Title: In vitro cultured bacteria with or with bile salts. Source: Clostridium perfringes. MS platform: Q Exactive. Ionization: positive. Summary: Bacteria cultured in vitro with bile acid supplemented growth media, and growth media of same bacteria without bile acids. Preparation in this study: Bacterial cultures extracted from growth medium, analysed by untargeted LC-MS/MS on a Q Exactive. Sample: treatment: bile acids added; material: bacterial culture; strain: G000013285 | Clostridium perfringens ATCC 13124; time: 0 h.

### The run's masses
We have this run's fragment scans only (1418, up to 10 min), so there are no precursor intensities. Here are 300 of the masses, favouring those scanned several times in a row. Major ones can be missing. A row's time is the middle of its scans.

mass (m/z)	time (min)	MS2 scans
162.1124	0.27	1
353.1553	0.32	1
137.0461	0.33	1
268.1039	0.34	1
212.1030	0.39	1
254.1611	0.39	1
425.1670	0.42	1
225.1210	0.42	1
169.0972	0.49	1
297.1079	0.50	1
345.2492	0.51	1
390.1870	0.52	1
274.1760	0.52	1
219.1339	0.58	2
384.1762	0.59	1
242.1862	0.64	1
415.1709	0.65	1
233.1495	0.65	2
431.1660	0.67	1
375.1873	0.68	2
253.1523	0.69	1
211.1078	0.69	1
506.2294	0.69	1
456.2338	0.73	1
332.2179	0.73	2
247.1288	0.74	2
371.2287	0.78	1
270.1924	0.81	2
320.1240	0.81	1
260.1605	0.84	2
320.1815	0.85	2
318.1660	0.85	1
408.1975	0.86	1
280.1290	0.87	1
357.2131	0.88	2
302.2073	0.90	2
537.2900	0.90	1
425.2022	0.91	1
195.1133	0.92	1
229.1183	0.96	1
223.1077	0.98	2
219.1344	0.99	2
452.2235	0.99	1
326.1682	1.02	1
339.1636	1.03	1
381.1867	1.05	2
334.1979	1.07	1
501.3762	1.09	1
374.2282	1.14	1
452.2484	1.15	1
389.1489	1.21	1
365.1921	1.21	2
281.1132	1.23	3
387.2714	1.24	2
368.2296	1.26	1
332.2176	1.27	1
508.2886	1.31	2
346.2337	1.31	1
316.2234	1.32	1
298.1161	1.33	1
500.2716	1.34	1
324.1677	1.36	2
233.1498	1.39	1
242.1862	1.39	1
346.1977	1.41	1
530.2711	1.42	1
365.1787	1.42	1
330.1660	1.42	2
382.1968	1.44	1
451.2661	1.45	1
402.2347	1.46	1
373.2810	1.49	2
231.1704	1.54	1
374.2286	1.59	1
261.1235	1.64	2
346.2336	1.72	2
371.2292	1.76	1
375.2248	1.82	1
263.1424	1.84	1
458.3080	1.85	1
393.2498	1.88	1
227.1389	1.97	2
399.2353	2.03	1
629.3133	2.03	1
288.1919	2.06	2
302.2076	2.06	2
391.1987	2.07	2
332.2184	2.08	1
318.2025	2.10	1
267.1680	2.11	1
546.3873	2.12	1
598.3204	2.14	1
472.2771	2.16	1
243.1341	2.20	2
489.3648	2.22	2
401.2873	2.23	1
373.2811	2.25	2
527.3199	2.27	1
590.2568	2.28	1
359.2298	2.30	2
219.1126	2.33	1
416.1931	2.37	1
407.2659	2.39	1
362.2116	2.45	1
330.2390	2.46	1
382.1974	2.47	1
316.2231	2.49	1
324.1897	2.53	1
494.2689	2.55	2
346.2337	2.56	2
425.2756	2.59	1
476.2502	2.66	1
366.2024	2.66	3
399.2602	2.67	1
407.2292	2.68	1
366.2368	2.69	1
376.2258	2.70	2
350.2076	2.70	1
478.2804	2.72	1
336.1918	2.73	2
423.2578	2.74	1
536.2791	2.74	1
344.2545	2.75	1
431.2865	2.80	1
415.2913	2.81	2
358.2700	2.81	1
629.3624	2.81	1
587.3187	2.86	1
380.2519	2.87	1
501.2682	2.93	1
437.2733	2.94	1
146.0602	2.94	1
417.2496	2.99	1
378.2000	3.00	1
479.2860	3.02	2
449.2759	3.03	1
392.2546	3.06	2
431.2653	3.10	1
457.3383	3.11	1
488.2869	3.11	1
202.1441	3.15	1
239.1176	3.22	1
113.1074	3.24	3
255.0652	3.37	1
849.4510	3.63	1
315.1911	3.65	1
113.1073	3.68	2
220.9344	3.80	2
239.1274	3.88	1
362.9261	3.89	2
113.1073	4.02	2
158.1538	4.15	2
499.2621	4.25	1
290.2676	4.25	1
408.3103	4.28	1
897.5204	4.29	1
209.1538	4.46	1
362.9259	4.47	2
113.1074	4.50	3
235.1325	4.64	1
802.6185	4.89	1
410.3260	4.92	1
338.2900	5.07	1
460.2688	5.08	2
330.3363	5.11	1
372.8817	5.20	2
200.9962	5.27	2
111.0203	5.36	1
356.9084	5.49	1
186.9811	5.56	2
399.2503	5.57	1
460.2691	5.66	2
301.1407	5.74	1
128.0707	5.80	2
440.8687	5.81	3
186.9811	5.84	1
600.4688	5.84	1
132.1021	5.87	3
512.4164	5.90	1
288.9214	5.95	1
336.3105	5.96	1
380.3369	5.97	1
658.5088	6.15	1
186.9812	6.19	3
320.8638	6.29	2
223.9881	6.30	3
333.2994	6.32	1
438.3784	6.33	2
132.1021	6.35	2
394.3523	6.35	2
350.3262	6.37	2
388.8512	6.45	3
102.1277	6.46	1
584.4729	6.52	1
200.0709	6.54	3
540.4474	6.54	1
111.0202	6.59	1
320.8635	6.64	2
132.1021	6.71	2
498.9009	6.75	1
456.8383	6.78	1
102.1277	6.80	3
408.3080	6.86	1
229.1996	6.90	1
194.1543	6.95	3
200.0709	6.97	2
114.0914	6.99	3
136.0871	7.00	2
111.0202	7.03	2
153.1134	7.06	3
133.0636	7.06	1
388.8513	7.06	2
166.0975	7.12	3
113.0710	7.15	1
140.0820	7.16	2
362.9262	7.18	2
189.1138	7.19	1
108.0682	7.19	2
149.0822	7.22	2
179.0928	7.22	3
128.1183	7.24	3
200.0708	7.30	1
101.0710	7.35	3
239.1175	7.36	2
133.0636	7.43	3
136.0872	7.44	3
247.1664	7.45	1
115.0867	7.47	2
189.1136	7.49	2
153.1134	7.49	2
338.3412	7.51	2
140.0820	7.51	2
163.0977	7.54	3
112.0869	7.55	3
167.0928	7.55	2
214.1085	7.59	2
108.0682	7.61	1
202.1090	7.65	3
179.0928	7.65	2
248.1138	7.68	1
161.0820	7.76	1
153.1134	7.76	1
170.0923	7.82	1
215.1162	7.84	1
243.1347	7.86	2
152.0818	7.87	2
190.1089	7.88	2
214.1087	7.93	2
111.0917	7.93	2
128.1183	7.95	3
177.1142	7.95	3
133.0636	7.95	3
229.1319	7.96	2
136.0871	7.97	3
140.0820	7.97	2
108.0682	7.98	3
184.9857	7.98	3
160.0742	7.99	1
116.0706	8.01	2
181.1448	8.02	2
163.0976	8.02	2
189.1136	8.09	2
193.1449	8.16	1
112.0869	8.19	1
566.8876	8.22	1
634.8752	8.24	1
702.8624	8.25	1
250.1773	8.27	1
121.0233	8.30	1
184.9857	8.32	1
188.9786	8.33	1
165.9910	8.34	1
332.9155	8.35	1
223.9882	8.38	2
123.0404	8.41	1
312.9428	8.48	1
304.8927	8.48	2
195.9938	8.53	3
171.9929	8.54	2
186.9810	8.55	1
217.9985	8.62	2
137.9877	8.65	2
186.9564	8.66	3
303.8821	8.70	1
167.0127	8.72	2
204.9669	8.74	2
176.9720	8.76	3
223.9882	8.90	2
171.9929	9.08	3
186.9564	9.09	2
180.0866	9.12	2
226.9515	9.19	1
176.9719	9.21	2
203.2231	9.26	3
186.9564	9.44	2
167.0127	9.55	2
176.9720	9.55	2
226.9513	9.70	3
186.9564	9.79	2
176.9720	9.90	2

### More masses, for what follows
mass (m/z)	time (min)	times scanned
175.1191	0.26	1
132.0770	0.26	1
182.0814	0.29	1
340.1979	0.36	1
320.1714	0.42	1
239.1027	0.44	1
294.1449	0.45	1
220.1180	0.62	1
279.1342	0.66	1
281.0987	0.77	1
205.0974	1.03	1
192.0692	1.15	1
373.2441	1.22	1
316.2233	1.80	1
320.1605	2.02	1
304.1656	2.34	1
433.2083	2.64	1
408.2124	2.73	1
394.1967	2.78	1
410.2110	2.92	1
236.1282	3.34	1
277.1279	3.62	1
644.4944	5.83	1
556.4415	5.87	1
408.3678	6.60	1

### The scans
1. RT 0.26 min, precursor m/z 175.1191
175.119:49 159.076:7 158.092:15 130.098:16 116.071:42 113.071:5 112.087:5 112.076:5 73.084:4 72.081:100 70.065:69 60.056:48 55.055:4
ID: Tentative: Arginine (C6H14N4O2, [M+H]+), N=C(N)NCCCC(N)C(=O)O, or a close isomer.
Peak formulas, by exact mass: 175.119 = precursor; 158.092 = C6H12N3O2+ loss of NH3; 130.098 = C5H12N3O+ loss of CH3NO; 116.071 = C5H10NO2+ loss of CH5N3; 113.071 = C5H9N2O+ loss of CH6N2O; 112.087 = C5H10N3+ loss of CH5NO2; 72.081 = C4H10N+; 70.065 = C4H8N+

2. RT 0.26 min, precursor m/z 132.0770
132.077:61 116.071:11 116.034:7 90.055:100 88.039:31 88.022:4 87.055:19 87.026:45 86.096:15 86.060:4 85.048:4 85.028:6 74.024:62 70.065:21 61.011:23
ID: Tentatively Creatine, CN(CC(=O)O)C(=N)N (C4H9N3O2, [M+H]+).
Peak formulas, by exact mass: 132.077 = precursor; 90.055 = C3H8NO2+ loss of CH2N2; 88.039 = C3H6NO2+ loss of CH4N2; 87.055 = C3H7N2O+ loss of CH3NO; 74.024 = C2H4NO2+ loss of C2H6N2
Structure candidates for C4H9N3O2 [M+H]+, most likely first: Creatine, CN(CC(=O)O)C(=N)N (0.61); 2-carbamimidamidopropanoic acid, CC(NC(=N)N)C(=O)O (0.08); none of these (0.31)

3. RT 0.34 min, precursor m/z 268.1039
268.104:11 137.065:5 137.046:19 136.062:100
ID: Best structure, with high confidence: Adenosine, Nc1ncnc2c1ncn2C1OC(CO)C(O)C1O (C10H13N5O4, [M+H]+).
Peak formulas, by exact mass: 268.104 = precursor; 137.046 = C5H5N4O+; 136.062 = C5H6N5+ protonated adenine
Structure candidates for C10H13N5O4 [M+H]+, most likely first: Adenosine, Nc1ncnc2c1ncn2C1OC(CO)C(O)C1O (0.92); none of these (0.08)

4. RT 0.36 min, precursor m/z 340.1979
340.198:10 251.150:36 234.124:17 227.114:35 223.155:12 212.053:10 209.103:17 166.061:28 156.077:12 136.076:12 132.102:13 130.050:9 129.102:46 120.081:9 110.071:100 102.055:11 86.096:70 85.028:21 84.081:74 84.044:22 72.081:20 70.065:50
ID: [M+H]+ of C15H25N5O4; a weak lead is CCC(C)C(NC(=O)C(Cc1cnc[nH]1)NC(=O)C(C)N)C(=O)O or something close to it.
Peak formulas, by exact mass: 340.198 = precursor; 251.150 = C12H19N4O2+ loss of C3H7NO2; 234.124 = C12H16N3O2+; 227.114 = C9H15N4O3+; 223.155 = C11H19N4O+; 212.053 = C7H8N4O4+•; 209.103 = C9H13N4O2+; 166.061 = C7H8N3O2+; 156.077 = C6H10N3O2+; 136.076 = C8H10NO+; 132.102 = C6H14NO2+; 130.050 = C5H8NO3+; 129.102 = C6H13N2O+; 120.081 = C8H10N+; 110.071 = C5H8N3+; 102.055 = C4H8NO2+; 86.096 = C5H12N+; 85.028 = C4H5O2+; 84.081 = C5H10N+; 84.044 = C4H6NO+; 72.081 = C4H10N+; 70.065 = C4H8N+
Structure candidates for C15H25N5O4 [M+H]+, most likely first: CCC(C)C(NC(=O)C(Cc1cnc[nH]1)NC(=O)C(C)N)C(=O)O (0.11); none of these (0.89)

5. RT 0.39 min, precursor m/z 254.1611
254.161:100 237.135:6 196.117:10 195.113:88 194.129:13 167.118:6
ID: [M+H]+ of C11H19N5O2; a weak lead is Verpacamide A, NC(N)=NCCCC1NC(=O)C2CCCN2C1=O or something close to it.
Peak formulas, by exact mass: 254.161 = precursor; 237.135 = C11H17N4O2+ loss of NH3; 195.113 = C10H15N2O2+ loss of CH5N3; 194.129 = C10H16N3O+ loss of CH4N2O; 167.118 = C9H15N2O+ loss of C2H5N3O

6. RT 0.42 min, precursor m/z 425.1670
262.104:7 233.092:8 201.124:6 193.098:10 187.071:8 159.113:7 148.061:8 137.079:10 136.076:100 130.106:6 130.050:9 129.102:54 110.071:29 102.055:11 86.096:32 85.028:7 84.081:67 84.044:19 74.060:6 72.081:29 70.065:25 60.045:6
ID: [M+H]+ of C18H24N4O8; a weak lead is Tyr-Asn-Glu, NC(=O)CC(NC(=O)C(N)Cc1ccc(O)cc1)C(=O)NC(CCC(=O)O)C(=O)O or something close to it. Likely class: Polypeptides.
Peak formulas, by exact mass: 262.104 = C9H16N3O6+; 233.092 = C12H13N2O3+; 201.124 = C9H17N2O3+; 193.098 = C10H13N2O2+; 187.071 = C7H11N2O4+; 159.113 = C7H15N2O2+; 148.061 = C5H10NO4+; 136.076 = C8H10NO+; 130.050 = C5H8NO3+; 129.102 = C6H13N2O+; 110.071 = C5H8N3+; 102.055 = C4H8NO2+; 86.096 = C5H12N+; 85.028 = C4H5O2+; 84.081 = C5H10N+; 84.044 = C4H6NO+; 74.060 = C3H8NO+; 72.081 = C4H10N+; 70.065 = C4H8N+; 60.045 = C2H6NO+

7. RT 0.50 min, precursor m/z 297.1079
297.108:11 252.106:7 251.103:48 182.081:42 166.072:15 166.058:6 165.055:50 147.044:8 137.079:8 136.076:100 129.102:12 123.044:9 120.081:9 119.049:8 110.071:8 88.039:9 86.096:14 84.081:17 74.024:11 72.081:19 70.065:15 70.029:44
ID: Tentatively NC(CC(=O)NC(Cc1ccc(O)cc1)C(=O)O)C(=O)O (C13H16N2O6, [M+H]+).
Peak formulas, by exact mass: 297.108 = precursor; 251.103 = C12H15N2O4+ loss of CH2O2; 182.081 = C9H12NO3+; 165.055 = C9H9O3+; 147.044 = C9H7O2+; 136.076 = C8H10NO+; 129.102 = C6H13N2O+; 123.044 = C7H7O2+; 120.081 = C8H10N+; 119.049 = C8H7O+; 88.039 = C3H6NO2+; 86.096 = C5H12N+; 84.081 = C5H10N+; 74.024 = C2H4NO2+; 72.081 = C4H10N+; 70.065 = C4H8N+; 70.029 = C3H4NO+
Structure candidates for C13H16N2O6 [M+H]+, most likely first: NC(CC(=O)NC(Cc1ccc(O)cc1)C(=O)O)C(=O)O (0.61); Aspartyltyrosine, NC(CC(=O)O)C(=O)NC(Cc1ccc(O)cc1)C(=O)O (0.09); none of these (0.30)

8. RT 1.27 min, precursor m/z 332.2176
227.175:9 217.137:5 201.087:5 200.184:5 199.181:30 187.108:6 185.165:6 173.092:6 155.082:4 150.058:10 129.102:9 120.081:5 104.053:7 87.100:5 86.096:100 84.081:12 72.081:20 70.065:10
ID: [M+H]+ of C15H29N3O5; a weak lead is Leu-Ser-Ile, CCC(C)C(NC(=O)C(CO)NC(=O)C(N)CC(C)C)C(=O)O or something close to it.
Peak formulas, by exact mass: 227.175 = C12H23N2O2+; 201.087 = C8H13N2O4+; 199.181 = C11H23N2O+; 187.108 = C8H15N2O3+; 185.165 = C10H21N2O+; 173.092 = C7H13N2O3+; 155.082 = C7H11N2O2+; 129.102 = C6H13N2O+; 120.081 = C8H10N+; 86.096 = C5H12N+; 84.081 = C5H10N+; 72.081 = C4H10N+; 70.065 = C4H8N+

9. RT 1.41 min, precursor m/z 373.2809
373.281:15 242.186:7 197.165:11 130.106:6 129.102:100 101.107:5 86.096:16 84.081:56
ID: [M+H]+ of C18H36N4O4; a weak lead is Leu-Lys-Leu, CC(C)CC(N)C(=O)NC(CCCCN)C(=O)NC(CC(C)C)C(=O)O or something close to it.
Peak formulas, by exact mass: 373.281 = precursor; 242.186 = C12H24N3O2+; 197.165 = C11H21N2O+; 129.102 = C6H13N2O+; 101.107 = C5H13N2+; 86.096 = C5H12N+; 84.081 = C5H10N+

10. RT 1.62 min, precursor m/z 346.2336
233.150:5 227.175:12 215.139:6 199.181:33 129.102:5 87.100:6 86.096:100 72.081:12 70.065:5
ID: [M+H]+ of C16H31N3O5; a weak lead is Leu-Leu-Thr, CC(C)CC(N)C(=O)NC(CC(C)C)C(=O)NC(C(=O)O)C(C)O or something close to it.
Peak formulas, by exact mass: 233.150 = C10H21N2O4+; 227.175 = C12H23N2O2+; 215.139 = C10H19N2O3+; 199.181 = C11H23N2O+; 129.102 = C6H13N2O+; 86.096 = C5H12N+; 72.081 = C4H10N+; 70.065 = C4H8N+

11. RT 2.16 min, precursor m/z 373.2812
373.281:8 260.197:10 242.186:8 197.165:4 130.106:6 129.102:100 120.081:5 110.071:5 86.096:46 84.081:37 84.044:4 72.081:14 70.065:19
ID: [M+H]+ of C18H36N4O4; a weak lead is Lys-Ile-Leu, CCC(C)C(NC(=O)C(N)CCCCN)C(=O)NC(CC(C)C)C(=O)O or something close to it.
Peak formulas, by exact mass: 373.281 = precursor; 260.197 = C12H26N3O3+; 242.186 = C12H24N3O2+; 197.165 = C11H21N2O+; 129.102 = C6H13N2O+; 120.081 = C8H10N+; 110.071 = C5H8N3+; 86.096 = C5H12N+; 84.081 = C5H10N+; 84.044 = C4H6NO+; 72.081 = C4H10N+; 70.065 = C4H8N+

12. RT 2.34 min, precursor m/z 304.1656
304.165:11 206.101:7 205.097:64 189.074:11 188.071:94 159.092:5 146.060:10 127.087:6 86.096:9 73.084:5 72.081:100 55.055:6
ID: [M+H]+, C16H21N3O3, c1cccc2[nH]cc(CC(NC(=O)C(N)C(C)C)C(=O)O)c12, Val-trp [level 2] No standard was run, so an isomer is possible.
Peak formulas, by exact mass: 304.165 = precursor; 205.097 = C11H13N2O2+ from *NC(Cc1c[nH]c2ccccc12)C(=O)O; 188.071 = C11H10NO2+ from *C(Cc1c[nH]c2ccccc12)C(=O)O; 159.092 = C10H11N2+ tryptophan immonium; 146.060 = C9H8NO+; 127.087 = C6H11N2O+; 86.096 = C5H12N+; 72.081 = C4H10N+ valine immonium; 55.055 = C4H7+

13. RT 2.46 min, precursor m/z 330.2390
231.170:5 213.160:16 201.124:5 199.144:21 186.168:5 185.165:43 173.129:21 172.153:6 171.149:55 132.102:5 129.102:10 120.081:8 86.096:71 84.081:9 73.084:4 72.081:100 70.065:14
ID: [M+H]+ of C16H31N3O4; a weak lead is Val-Val-Ile, CCC(C)C(NC(=O)C(NC(=O)C(N)C(C)C)C(C)C)C(=O)O or something close to it.
Peak formulas, by exact mass: 231.170 = C11H23N2O3+ loss of C5H9NO; 213.160 = C11H21N2O2+; 201.124 = C9H17N2O3+; 199.144 = C10H19N2O2+; 185.165 = C10H21N2O+; 173.129 = C8H17N2O2+; 171.149 = C9H19N2O+; 132.102 = C6H14NO2+; 129.102 = C6H13N2O+; 120.081 = C8H10N+; 86.096 = C5H12N+; 84.081 = C5H10N+; 72.081 = C4H10N+; 70.065 = C4H8N+
Structure candidates for C16H31N3O4 [M+H]+, most likely first: Val-Val-Ile, CCC(C)C(NC(=O)C(NC(=O)C(N)C(C)C)C(C)C)C(=O)O (0.21); Val-Ile-Val, CCC(C)C(NC(=O)C(N)C(C)C)C(=O)NC(C(=O)O)C(C)C (0.13); none of these (0.66)

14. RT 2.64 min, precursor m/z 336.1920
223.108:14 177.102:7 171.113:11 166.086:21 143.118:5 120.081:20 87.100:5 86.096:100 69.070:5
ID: [M+H]+ of C17H25N3O4; a weak lead is Ile-Gly-Phe, CCC(C)C(N)C(=O)NCC(=O)NC(Cc1ccccc1)C(=O)O or something close to it.
Peak formulas, by exact mass: 223.108 = C11H15N2O3+; 177.102 = C10H13N2O+; 171.113 = C8H15N2O2+; 166.086 = C9H12NO2+; 143.118 = C7H15N2O+; 120.081 = C8H10N+; 86.096 = C5H12N+; 69.070 = C5H9+

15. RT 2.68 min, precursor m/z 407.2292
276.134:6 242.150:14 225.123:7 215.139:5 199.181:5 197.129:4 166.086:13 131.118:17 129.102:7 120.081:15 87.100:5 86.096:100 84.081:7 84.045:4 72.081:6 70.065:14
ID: [M+H]+ of C20H30N4O5; a weak lead is Leu-Gln-Phe, CC(C)CC(N)C(=O)NC(CCC(N)=O)C(=O)NC(Cc1ccccc1)C(=O)O or something close to it.
Peak formulas, by exact mass: 276.134 = C14H18N3O3+; 242.150 = C11H20N3O3+; 225.123 = C11H17N2O3+; 215.139 = C10H19N2O3+; 199.181 = C11H23N2O+; 197.129 = C10H17N2O2+; 166.086 = C9H12NO2+; 131.118 = C6H15N2O+; 129.102 = C6H13N2O+; 120.081 = C8H10N+; 86.096 = C5H12N+; 84.081 = C5H10N+; 84.045 = C4H6NO+; 72.081 = C4H10N+; 70.065 = C4H8N+

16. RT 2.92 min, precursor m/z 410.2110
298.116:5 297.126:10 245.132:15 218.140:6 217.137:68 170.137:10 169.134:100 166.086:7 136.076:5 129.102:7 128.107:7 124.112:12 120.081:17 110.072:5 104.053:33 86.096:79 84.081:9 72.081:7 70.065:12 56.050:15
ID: [M+H]+ of C20H31N3O4S; a weak lead is Ile-Met-Phe, CCC(C)C(N)C(=O)NC(CCSC)C(=O)NC(Cc1ccccc1)C(=O)O or something close to it. Likely class: Polypeptides.
Peak formulas, by exact mass: 297.126 = C14H21N2O3S+; 245.132 = C11H21N2O2S+; 217.137 = C10H21N2OS+; 169.134 = C9H17N2O+; 166.086 = C9H12NO2+; 136.076 = C8H10NO+; 129.102 = C6H13N2O+; 128.107 = C7H14NO+; 124.112 = C8H14N+; 120.081 = C8H10N+; 110.072 = C5H8N3+; 104.053 = C4H10NS+; 86.096 = C5H12N+; 84.081 = C5H10N+; 72.081 = C4H10N+; 70.065 = C4H8N+; 56.050 = C3H6N+
Structure candidates for C20H31N3O4S [M+H]+, most likely first: Ile-Met-Phe, CCC(C)C(N)C(=O)NC(CCSC)C(=O)NC(Cc1ccccc1)C(=O)O (0.13); Leu-Met-Phe, CSCCC(NC(=O)C(N)CC(C)C)C(=O)NC(Cc1ccccc1)C(=O)O (0.07); none of these (0.80)

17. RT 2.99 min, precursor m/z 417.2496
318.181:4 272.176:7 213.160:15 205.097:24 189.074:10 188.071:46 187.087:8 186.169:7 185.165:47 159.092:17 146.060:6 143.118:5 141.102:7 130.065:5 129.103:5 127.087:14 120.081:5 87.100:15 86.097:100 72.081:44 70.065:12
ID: [M+H]+ of C22H32N4O4; a weak lead is CC(C)CC(NC(=O)C(N)C(C)C)C(=O)NC(Cc1c[nH]c2ccccc12)C(=O)O or something close to it.
Peak formulas, by exact mass: 318.181 = C17H24N3O3+ loss of C5H9NO; 272.176 = C16H22N3O+; 213.160 = C11H21N2O2+; 205.097 = C11H13N2O2+; 188.071 = C11H10NO2+; 187.087 = C11H11N2O+; 185.165 = C10H21N2O+; 159.092 = C10H11N2+; 146.060 = C9H8NO+; 143.118 = C7H15N2O+; 141.102 = C7H13N2O+; 130.065 = C9H8N+; 129.103 = C6H13N2O+; 127.087 = C6H11N2O+; 120.081 = C8H10N+; 86.097 = C5H12N+; 72.081 = C4H10N+; 70.065 = C4H8N+
Structure candidates for C22H32N4O4 [M+H]+, most likely first: CC(C)CC(NC(=O)C(N)C(C)C)C(=O)NC(Cc1c[nH]c2ccccc12)C(=O)O (0.14); CCC(C)C(NC(=O)C(N)C(C)C)C(=O)NC(Cc1c[nH]c2ccccc12)C(=O)O (0.05); none of these (0.81)

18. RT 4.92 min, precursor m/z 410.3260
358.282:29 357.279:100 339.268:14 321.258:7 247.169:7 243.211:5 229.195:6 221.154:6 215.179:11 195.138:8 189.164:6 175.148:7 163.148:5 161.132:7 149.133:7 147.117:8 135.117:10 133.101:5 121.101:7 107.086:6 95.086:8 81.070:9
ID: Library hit: Deoxycholic acid; C24H40O4; [M+NH4]+; CC(CCC(=O)O)C1CCC2C3CCC4CC(O)CCC4(C)C3CC(O)C12C. Could also be ChenoDeoxyCholic acid (CC(CCC(=O)O)C1CCC2C3C(O)CC4CC(O)CCC4(C)C3CCC12C).
Peak formulas, by exact mass: 357.279 = C24H37O2+ loss of 2 H2O + NH3; 339.268 = C24H35O+; 321.258 = C24H33+; 221.154 = C14H21O2+; 215.179 = C16H23+; 195.138 = C12H19O2+; 189.164 = C14H21+; 175.148 = C13H19+; 163.148 = C12H19+; 161.132 = C12H17+; 149.133 = C11H17+; 147.117 = C11H15+; 135.117 = C10H15+; 133.101 = C10H13+; 121.101 = C9H13+; 107.086 = C8H11+; 95.086 = C7H11+; 81.070 = C6H9+

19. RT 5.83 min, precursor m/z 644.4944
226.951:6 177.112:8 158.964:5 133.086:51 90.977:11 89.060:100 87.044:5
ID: [M+NH4]+ of C32H66O11; a weak lead is CCCCCCCCCCCCOCCOCCOCCOCCOCCOCCOCCOCCOCCOCCO or something close to it.
Peak formulas, by exact mass: 177.112 = C8H17O4+; 133.086 = C6H13O3+; 89.060 = C4H9O2+; 87.044 = C4H7O2+

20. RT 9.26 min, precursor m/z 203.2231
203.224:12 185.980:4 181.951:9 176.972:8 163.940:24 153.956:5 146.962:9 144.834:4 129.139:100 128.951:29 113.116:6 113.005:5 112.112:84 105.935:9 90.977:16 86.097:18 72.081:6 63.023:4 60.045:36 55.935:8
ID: [M+H]+ of C10H26N4, probably Spermine, NCCCNCCCCNCCCN. Much of the strong signal is not assigned to this ion.

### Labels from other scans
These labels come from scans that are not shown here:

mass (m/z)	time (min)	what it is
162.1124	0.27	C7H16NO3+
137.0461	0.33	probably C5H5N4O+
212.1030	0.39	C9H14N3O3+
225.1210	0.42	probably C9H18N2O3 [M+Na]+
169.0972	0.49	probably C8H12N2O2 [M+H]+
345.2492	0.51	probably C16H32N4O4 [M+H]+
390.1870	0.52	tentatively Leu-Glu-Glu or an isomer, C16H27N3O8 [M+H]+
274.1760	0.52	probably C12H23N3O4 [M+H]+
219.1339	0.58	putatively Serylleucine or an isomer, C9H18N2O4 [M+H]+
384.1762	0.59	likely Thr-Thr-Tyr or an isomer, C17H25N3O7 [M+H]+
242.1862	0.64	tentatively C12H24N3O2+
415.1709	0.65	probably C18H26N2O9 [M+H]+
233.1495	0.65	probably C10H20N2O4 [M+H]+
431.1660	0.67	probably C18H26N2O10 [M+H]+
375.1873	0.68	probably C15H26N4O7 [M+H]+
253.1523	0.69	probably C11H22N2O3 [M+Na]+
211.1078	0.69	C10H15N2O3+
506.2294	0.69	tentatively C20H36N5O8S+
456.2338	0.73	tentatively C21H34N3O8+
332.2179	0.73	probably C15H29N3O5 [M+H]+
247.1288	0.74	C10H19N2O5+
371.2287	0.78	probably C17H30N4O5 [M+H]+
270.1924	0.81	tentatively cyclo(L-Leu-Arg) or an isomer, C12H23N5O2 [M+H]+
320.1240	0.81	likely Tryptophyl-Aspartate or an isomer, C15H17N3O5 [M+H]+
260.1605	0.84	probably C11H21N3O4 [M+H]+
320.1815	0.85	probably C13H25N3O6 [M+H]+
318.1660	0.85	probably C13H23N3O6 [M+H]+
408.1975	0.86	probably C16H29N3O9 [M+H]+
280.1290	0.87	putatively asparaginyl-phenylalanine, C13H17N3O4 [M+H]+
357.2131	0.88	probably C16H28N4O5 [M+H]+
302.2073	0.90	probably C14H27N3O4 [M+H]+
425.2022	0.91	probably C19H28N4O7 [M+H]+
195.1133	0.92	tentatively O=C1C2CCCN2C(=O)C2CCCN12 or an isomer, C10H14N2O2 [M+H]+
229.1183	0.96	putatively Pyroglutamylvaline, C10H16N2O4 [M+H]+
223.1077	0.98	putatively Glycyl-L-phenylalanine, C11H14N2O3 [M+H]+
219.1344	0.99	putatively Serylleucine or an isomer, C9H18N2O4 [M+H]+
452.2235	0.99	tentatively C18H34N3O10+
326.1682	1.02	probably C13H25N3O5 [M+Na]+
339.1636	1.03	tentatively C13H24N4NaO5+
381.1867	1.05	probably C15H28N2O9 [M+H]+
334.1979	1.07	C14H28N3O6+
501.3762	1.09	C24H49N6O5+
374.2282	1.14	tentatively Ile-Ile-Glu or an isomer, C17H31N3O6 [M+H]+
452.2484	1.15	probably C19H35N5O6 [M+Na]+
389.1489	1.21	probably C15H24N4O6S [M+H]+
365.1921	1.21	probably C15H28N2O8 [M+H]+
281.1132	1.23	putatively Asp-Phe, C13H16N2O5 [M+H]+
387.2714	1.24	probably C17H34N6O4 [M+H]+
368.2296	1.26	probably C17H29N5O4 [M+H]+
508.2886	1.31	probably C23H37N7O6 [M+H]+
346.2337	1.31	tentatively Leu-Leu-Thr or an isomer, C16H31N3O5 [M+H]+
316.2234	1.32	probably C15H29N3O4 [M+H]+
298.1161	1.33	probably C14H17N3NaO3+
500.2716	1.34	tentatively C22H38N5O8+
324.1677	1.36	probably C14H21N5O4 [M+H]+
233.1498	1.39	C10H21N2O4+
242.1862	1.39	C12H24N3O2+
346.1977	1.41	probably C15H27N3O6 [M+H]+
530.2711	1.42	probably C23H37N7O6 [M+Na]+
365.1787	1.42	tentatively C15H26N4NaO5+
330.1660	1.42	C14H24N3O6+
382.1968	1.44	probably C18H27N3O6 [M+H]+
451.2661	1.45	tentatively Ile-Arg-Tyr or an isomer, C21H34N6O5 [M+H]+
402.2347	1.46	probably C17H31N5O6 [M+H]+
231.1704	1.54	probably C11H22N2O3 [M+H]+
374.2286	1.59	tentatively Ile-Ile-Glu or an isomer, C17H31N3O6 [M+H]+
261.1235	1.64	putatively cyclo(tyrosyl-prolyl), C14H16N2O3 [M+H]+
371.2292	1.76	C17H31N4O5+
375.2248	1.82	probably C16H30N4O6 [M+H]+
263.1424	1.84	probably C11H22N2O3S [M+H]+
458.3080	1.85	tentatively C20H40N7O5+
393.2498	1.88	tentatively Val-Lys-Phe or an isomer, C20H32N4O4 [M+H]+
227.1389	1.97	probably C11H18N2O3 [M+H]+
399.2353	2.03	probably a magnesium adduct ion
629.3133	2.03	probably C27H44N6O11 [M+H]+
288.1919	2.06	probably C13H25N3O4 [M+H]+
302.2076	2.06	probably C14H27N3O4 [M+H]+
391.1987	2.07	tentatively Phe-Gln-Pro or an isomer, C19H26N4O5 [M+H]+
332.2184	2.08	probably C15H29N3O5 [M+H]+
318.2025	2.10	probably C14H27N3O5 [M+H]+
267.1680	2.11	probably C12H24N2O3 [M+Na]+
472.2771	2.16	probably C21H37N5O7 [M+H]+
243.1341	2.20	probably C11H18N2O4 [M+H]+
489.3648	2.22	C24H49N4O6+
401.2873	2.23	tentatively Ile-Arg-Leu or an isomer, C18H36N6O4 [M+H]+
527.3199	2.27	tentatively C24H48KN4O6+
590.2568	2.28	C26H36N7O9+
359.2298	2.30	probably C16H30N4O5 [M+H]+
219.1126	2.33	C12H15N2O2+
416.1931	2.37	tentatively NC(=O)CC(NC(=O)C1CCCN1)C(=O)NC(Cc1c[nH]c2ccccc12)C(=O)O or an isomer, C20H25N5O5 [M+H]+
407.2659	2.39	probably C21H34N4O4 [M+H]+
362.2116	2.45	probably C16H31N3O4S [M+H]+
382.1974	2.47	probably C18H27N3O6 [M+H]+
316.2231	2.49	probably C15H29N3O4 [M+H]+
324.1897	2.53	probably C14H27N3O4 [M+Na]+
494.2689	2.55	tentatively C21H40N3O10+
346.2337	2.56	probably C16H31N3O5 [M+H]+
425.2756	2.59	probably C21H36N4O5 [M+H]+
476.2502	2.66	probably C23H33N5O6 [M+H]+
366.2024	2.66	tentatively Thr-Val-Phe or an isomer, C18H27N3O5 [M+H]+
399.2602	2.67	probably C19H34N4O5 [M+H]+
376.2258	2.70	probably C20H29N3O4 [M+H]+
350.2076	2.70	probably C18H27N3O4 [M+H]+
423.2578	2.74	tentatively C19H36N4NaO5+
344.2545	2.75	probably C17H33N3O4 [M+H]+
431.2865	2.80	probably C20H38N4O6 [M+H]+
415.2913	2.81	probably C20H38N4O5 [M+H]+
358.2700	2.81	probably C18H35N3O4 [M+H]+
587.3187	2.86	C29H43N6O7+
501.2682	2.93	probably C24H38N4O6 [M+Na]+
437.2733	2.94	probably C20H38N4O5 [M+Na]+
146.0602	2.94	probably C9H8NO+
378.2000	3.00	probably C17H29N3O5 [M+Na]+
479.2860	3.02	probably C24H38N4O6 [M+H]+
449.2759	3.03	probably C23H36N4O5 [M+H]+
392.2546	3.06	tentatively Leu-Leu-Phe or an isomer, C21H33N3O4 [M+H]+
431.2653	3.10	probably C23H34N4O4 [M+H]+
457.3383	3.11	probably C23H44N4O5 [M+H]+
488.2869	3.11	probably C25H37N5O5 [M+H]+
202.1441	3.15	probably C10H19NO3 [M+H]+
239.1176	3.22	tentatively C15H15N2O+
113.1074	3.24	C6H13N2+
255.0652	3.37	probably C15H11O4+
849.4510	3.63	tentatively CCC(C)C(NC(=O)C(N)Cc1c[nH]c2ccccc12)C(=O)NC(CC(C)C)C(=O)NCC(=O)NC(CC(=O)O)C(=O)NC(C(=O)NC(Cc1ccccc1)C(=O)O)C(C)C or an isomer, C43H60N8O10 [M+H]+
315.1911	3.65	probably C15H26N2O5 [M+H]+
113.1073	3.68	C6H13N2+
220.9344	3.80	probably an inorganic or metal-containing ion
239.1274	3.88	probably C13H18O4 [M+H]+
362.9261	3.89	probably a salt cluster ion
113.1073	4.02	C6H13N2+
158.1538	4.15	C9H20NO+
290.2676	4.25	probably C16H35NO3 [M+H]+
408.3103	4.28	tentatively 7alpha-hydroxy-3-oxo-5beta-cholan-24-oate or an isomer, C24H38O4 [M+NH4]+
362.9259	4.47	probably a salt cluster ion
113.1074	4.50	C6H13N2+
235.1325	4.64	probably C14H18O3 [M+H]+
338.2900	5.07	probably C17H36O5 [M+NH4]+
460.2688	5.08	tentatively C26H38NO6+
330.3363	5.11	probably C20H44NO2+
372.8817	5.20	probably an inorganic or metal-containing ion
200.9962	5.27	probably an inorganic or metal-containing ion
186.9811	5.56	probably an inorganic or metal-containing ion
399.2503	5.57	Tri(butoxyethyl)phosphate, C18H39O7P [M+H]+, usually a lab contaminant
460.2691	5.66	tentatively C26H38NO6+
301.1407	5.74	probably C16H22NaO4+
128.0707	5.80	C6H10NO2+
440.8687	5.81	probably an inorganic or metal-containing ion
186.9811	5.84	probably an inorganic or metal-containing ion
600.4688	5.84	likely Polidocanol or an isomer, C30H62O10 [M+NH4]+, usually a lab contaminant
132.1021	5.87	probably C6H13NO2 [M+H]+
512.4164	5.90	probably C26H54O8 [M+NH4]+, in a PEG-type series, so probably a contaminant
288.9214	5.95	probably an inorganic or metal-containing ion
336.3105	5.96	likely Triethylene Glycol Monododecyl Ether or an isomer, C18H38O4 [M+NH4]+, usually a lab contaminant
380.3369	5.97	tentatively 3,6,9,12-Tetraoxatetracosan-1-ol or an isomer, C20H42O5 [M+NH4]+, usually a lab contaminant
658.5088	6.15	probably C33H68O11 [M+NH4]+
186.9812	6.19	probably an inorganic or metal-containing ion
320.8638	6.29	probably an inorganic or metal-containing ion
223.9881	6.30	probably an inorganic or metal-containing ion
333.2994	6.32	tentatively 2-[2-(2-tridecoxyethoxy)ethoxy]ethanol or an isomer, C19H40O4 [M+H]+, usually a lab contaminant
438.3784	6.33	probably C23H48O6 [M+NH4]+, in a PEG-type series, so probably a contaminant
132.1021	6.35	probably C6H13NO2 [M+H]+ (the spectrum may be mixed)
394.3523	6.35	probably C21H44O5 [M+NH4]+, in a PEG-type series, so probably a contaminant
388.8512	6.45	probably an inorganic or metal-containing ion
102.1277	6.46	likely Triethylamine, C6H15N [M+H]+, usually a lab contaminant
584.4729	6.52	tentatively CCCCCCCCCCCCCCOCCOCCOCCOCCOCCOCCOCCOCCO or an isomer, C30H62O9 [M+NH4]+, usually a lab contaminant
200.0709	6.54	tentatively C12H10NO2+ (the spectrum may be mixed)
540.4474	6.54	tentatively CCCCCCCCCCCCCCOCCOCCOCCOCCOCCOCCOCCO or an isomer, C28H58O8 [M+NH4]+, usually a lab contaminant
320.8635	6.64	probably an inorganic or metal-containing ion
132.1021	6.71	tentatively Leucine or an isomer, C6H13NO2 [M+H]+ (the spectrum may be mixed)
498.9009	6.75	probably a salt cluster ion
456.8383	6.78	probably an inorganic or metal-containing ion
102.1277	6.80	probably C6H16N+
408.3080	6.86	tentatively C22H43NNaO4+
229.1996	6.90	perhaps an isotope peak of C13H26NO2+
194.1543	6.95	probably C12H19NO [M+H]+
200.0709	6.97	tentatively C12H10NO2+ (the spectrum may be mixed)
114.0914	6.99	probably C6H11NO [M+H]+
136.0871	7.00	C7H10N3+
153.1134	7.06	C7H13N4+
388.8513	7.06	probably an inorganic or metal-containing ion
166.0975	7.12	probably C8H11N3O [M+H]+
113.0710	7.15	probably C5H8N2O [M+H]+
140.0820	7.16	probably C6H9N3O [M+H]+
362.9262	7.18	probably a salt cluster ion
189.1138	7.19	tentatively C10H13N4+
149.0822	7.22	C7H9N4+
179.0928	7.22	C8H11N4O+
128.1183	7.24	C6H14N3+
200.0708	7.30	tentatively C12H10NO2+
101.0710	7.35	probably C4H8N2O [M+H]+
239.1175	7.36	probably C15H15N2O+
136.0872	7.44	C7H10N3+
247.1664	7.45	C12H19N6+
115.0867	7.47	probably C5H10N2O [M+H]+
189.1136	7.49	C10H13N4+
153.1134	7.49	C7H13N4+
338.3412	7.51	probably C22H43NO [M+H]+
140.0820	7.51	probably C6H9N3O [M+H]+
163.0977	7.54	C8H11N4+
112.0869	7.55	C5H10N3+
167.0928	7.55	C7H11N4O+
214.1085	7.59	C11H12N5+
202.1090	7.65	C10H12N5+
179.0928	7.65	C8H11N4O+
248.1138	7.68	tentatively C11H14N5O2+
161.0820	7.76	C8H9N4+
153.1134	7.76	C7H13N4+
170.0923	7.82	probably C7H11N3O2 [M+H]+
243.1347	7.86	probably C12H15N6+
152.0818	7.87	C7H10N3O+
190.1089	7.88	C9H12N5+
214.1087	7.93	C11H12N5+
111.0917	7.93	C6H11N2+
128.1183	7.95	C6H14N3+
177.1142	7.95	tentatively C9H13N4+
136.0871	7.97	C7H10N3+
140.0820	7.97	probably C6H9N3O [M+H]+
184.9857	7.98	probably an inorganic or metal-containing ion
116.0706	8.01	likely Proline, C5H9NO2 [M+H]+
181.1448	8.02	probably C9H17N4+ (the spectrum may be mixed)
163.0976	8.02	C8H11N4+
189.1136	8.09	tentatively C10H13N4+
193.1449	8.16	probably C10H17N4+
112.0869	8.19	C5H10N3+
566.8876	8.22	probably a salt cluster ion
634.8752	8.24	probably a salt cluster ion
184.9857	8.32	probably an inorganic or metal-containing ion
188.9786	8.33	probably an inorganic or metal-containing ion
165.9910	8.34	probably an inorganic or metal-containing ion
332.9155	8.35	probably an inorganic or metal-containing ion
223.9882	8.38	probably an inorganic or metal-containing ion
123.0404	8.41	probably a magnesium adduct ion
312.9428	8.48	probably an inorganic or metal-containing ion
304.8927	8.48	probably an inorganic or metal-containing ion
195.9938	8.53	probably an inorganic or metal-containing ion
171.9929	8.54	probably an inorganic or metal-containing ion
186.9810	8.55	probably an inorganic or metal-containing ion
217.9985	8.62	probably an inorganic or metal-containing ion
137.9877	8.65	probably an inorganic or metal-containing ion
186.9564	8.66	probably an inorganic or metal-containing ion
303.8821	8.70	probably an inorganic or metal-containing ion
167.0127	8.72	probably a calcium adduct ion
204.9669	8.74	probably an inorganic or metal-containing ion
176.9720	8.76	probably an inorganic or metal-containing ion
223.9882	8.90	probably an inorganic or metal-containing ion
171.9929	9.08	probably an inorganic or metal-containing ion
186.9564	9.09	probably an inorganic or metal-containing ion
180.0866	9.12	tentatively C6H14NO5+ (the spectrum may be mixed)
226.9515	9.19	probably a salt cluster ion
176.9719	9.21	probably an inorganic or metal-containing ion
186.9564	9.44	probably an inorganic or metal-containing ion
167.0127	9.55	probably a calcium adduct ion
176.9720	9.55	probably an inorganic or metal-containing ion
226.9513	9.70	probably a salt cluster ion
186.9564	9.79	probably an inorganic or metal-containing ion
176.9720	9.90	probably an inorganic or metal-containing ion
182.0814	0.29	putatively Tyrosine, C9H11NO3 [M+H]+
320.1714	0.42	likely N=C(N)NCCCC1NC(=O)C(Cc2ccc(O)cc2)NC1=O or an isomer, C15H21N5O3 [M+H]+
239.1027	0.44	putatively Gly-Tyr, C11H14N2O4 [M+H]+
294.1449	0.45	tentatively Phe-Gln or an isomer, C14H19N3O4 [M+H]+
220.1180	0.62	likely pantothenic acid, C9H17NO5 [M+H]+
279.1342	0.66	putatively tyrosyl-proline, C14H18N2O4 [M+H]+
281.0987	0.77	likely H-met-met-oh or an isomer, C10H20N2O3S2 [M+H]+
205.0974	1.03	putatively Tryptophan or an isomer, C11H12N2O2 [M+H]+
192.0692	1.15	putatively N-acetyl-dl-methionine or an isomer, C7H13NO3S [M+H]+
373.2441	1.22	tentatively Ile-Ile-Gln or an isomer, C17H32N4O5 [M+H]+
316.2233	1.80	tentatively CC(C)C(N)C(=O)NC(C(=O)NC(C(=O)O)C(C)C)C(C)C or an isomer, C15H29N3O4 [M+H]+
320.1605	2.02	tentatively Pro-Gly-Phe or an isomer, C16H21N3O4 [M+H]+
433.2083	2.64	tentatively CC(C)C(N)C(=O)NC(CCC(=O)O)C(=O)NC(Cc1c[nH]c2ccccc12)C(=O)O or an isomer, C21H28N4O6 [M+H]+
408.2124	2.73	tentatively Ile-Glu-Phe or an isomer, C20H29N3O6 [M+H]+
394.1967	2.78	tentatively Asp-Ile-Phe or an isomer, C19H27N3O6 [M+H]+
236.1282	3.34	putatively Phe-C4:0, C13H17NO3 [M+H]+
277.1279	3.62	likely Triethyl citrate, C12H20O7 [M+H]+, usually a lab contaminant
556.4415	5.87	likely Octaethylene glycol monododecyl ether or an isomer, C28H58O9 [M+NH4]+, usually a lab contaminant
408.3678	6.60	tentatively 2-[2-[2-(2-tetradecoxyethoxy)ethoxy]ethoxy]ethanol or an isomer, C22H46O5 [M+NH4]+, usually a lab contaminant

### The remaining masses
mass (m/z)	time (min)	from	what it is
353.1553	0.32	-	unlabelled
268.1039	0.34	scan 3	Adenosine, C10H13N5O4 [M+H]+
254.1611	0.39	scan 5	tentatively Verpacamide A or an isomer, C11H19N5O2 [M+H]+
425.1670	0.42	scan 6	tentatively Tyr-Asn-Glu or an isomer, C18H24N4O8 [M+H]+
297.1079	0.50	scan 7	tentatively NC(CC(=O)NC(Cc1ccc(O)cc1)C(=O)O)C(=O)O, C13H16N2O6 [M+H]+
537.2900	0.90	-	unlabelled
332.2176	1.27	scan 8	tentatively Leu-Ser-Ile or an isomer, C15H29N3O5 [M+H]+
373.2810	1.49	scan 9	tentatively Leu-Lys-Leu or an isomer, C18H36N4O4 [M+H]+
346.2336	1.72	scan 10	tentatively Leu-Leu-Thr or an isomer, C16H31N3O5 [M+H]+
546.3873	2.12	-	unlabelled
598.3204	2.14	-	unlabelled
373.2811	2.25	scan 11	tentatively Lys-Ile-Leu or an isomer, C18H36N4O4 [M+H]+
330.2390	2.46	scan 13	tentatively Val-Val-Ile or an isomer, C16H31N3O4 [M+H]+
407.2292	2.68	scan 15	tentatively Leu-Gln-Phe or an isomer, C20H30N4O5 [M+H]+
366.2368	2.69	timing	probably [M+Na]+ of the molecule that gives 344.2545 (C17H33N3O4)
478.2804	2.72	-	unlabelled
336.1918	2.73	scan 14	tentatively Ile-Gly-Phe or an isomer, C17H25N3O4 [M+H]+
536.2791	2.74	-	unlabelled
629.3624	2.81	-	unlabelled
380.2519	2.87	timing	probably [M+Na]+ of the molecule that gives 358.2700 (C18H35N3O4)
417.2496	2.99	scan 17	tentatively CC(C)CC(NC(=O)C(N)C(C)C)C(=O)NC(Cc1c[nH]c2ccccc12)C(=O)O or an isomer, C22H32N4O4 [M+H]+
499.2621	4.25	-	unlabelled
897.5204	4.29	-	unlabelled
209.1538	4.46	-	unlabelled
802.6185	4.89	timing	probably [2M+NH4]+ of the molecule that gives 410.3260 (putatively Deoxycholic acid or an isomer)
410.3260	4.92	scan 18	putatively Deoxycholic acid or an isomer, C24H40O4 [M+NH4]+
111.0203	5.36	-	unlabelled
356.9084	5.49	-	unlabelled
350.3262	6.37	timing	probably [M+NH4]+ of the molecule that gives 333.2994 (tentatively 2-[2-(2-tridecoxyethoxy)ethoxy]ethanol or an isomer), usually a lab contaminant
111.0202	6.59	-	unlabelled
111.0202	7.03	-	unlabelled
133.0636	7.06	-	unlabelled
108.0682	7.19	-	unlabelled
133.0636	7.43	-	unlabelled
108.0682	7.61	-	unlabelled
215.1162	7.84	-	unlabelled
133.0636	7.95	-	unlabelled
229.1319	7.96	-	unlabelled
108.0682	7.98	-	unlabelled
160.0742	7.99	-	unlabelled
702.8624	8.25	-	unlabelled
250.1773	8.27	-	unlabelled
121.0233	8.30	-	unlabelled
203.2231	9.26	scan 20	likely Spermine, C10H26N4 [M+H]+ (the spectrum may be mixed)
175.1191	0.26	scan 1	tentatively Arginine or an isomer, C6H14N4O2 [M+H]+
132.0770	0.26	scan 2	tentatively Creatine, C4H9N3O2 [M+H]+
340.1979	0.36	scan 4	tentatively CCC(C)C(NC(=O)C(Cc1cnc[nH]1)NC(=O)C(C)N)C(=O)O or an isomer, C15H25N5O4 [M+H]+
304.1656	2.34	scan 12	putatively Val-trp, C16H21N3O3 [M+H]+
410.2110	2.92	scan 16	tentatively Ile-Met-Phe or an isomer, C20H31N3O4S [M+H]+
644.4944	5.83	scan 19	tentatively CCCCCCCCCCCCOCCOCCOCCOCCOCCOCCOCCOCCOCCOCCO or an isomer, C32H66O11 [M+NH4]+, usually a lab contaminant

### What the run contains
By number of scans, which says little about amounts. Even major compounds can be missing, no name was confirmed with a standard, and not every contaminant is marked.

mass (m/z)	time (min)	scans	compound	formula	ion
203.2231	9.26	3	likely Spermine (the spectrum may be mixed)	C10H26N4	[M+H]+
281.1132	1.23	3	putatively Asp-Phe	C13H16N2O5	[M+H]+
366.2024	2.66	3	tentatively Thr-Val-Phe or an isomer	C18H27N3O5	[M+H]+
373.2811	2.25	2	tentatively Lys-Ile-Leu or an isomer	C18H36N4O4	[M+H]+
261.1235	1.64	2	putatively cyclo(tyrosyl-prolyl)	C14H16N2O3	[M+H]+
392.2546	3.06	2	tentatively Leu-Leu-Phe or an isomer	C21H33N3O4	[M+H]+
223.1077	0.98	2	putatively Glycyl-L-phenylalanine	C11H14N2O3	[M+H]+
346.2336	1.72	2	tentatively Leu-Leu-Thr or an isomer	C16H31N3O5	[M+H]+
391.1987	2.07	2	tentatively Phe-Gln-Pro or an isomer	C19H26N4O5	[M+H]+
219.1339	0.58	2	putatively Serylleucine or an isomer	C9H18N2O4	[M+H]+
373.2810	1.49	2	tentatively Leu-Lys-Leu or an isomer	C18H36N4O4	[M+H]+
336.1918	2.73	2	tentatively Ile-Gly-Phe or an isomer	C17H25N3O4	[M+H]+
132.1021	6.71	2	tentatively Leucine or an isomer (the spectrum may be mixed)	C6H13NO2	[M+H]+
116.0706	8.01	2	likely Proline	C5H9NO2	[M+H]+
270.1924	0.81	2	tentatively cyclo(L-Leu-Arg) or an isomer	C12H23N5O2	[M+H]+
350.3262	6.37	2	tentatively 2-[2-(2-tridecoxyethoxy)ethoxy]ethanol or an isomer, usually a lab contaminant	C19H40O4	probably [M+NH4]+
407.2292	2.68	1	tentatively Leu-Gln-Phe or an isomer	C20H30N4O5	[M+H]+
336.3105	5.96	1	likely Triethylene Glycol Monododecyl Ether or an isomer, usually a lab contaminant	C18H38O4	[M+NH4]+
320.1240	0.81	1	likely Tryptophyl-Aspartate or an isomer	C15H17N3O5	[M+H]+
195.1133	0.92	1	tentatively O=C1C2CCCN2C(=O)C2CCCN12 or an isomer	C10H14N2O2	[M+H]+
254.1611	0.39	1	tentatively Verpacamide A or an isomer	C11H19N5O2	[M+H]+
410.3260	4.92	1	putatively Deoxycholic acid or an isomer	C24H40O4	[M+NH4]+
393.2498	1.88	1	tentatively Val-Lys-Phe or an isomer	C20H32N4O4	[M+H]+
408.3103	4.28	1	tentatively 7alpha-hydroxy-3-oxo-5beta-cholan-24-oate or an isomer	C24H38O4	[M+NH4]+
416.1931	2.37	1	tentatively NC(=O)CC(NC(=O)C1CCCN1)C(=O)NC(Cc1c[nH]c2ccccc12)C(=O)O or an isomer	C20H25N5O5	[M+H]+
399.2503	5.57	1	Tri(butoxyethyl)phosphate, usually a lab contaminant	C18H39O7P	[M+H]+
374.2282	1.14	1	tentatively Ile-Ile-Glu or an isomer	C17H31N3O6	[M+H]+
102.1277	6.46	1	likely Triethylamine, usually a lab contaminant	C6H15N	[M+H]+
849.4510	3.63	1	tentatively CCC(C)C(NC(=O)C(N)Cc1c[nH]c2ccccc12)C(=O)NC(CC(C)C)C(=O)NCC(=O)NC(CC(=O)O)C(=O)NC(C(=O)NC(Cc1ccccc1)C(=O)O)C(C)C or an isomer	C43H60N8O10	[M+H]+
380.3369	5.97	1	tentatively 3,6,9,12-Tetraoxatetracosan-1-ol or an isomer, usually a lab contaminant	C20H42O5	[M+NH4]+
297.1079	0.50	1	tentatively NC(CC(=O)NC(Cc1ccc(O)cc1)C(=O)O)C(=O)O	C13H16N2O6	[M+H]+
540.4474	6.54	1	tentatively CCCCCCCCCCCCCCOCCOCCOCCOCCOCCOCCOCCO or an isomer, usually a lab contaminant	C28H58O8	[M+NH4]+
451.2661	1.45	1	tentatively Ile-Arg-Tyr or an isomer	C21H34N6O5	[M+H]+
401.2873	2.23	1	tentatively Ile-Arg-Leu or an isomer	C18H36N6O4	[M+H]+
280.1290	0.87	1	putatively asparaginyl-phenylalanine	C13H17N3O4	[M+H]+
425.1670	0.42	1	tentatively Tyr-Asn-Glu or an isomer	C18H24N4O8	[M+H]+
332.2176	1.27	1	tentatively Leu-Ser-Ile or an isomer	C15H29N3O5	[M+H]+
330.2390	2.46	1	tentatively Val-Val-Ile or an isomer	C16H31N3O4	[M+H]+
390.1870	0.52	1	tentatively Leu-Glu-Glu or an isomer	C16H27N3O8	[M+H]+
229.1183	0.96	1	putatively Pyroglutamylvaline	C10H16N2O4	[M+H]+
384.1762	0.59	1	likely Thr-Thr-Tyr or an isomer	C17H25N3O7	[M+H]+
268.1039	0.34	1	Adenosine	C10H13N5O4	[M+H]+
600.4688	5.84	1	likely Polidocanol or an isomer, usually a lab contaminant	C30H62O10	[M+NH4]+
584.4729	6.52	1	tentatively CCCCCCCCCCCCCCOCCOCCOCCOCCOCCOCCOCCOCCO or an isomer, usually a lab contaminant	C30H62O9	[M+NH4]+
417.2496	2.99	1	tentatively CC(C)CC(NC(=O)C(N)C(C)C)C(=O)NC(Cc1c[nH]c2ccccc12)C(=O)O or an isomer	C22H32N4O4	[M+H]+
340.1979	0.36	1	tentatively CCC(C)C(NC(=O)C(Cc1cnc[nH]1)NC(=O)C(C)N)C(=O)O or an isomer	C15H25N5O4	[M+H]+
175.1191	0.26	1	tentatively Arginine or an isomer	C6H14N4O2	[M+H]+
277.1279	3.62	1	likely Triethyl citrate, usually a lab contaminant	C12H20O7	[M+H]+
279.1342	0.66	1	putatively tyrosyl-proline	C14H18N2O4	[M+H]+
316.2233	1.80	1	tentatively CC(C)C(N)C(=O)NC(C(=O)NC(C(=O)O)C(C)C)C(C)C or an isomer	C15H29N3O4	[M+H]+
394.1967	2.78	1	tentatively Asp-Ile-Phe or an isomer	C19H27N3O6	[M+H]+
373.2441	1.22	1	tentatively Ile-Ile-Gln or an isomer	C17H32N4O5	[M+H]+
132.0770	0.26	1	tentatively Creatine	C4H9N3O2	[M+H]+
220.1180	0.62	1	likely pantothenic acid	C9H17NO5	[M+H]+
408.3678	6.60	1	tentatively 2-[2-[2-(2-tetradecoxyethoxy)ethoxy]ethoxy]ethanol or an isomer, usually a lab contaminant	C22H46O5	[M+NH4]+
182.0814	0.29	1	putatively Tyrosine	C9H11NO3	[M+H]+
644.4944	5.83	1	tentatively CCCCCCCCCCCCOCCOCCOCCOCCOCCOCCOCCOCCOCCOCCO or an isomer, usually a lab contaminant	C32H66O11	[M+NH4]+
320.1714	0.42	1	likely N=C(N)NCCCC1NC(=O)C(Cc2ccc(O)cc2)NC1=O or an isomer	C15H21N5O3	[M+H]+
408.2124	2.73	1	tentatively Ile-Glu-Phe or an isomer	C20H29N3O6	[M+H]+
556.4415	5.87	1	likely Octaethylene glycol monododecyl ether or an isomer, usually a lab contaminant	C28H58O9	[M+NH4]+
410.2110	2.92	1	tentatively Ile-Met-Phe or an isomer	C20H31N3O4S	[M+H]+
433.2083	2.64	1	tentatively CC(C)C(N)C(=O)NC(CCC(=O)O)C(=O)NC(Cc1c[nH]c2ccccc12)C(=O)O or an isomer	C21H28N4O6	[M+H]+
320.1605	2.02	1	tentatively Pro-Gly-Phe or an isomer	C16H21N3O4	[M+H]+
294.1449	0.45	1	tentatively Phe-Gln or an isomer	C14H19N3O4	[M+H]+
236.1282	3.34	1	putatively Phe-C4:0	C13H17NO3	[M+H]+
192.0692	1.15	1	putatively N-acetyl-dl-methionine or an isomer	C7H13NO3S	[M+H]+
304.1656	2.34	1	putatively Val-trp	C16H21N3O3	[M+H]+
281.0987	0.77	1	likely H-met-met-oh or an isomer	C10H20N2O3S2	[M+H]+
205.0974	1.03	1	putatively Tryptophan or an isomer	C11H12N2O2	[M+H]+
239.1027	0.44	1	putatively Gly-Tyr	C11H14N2O4	[M+H]+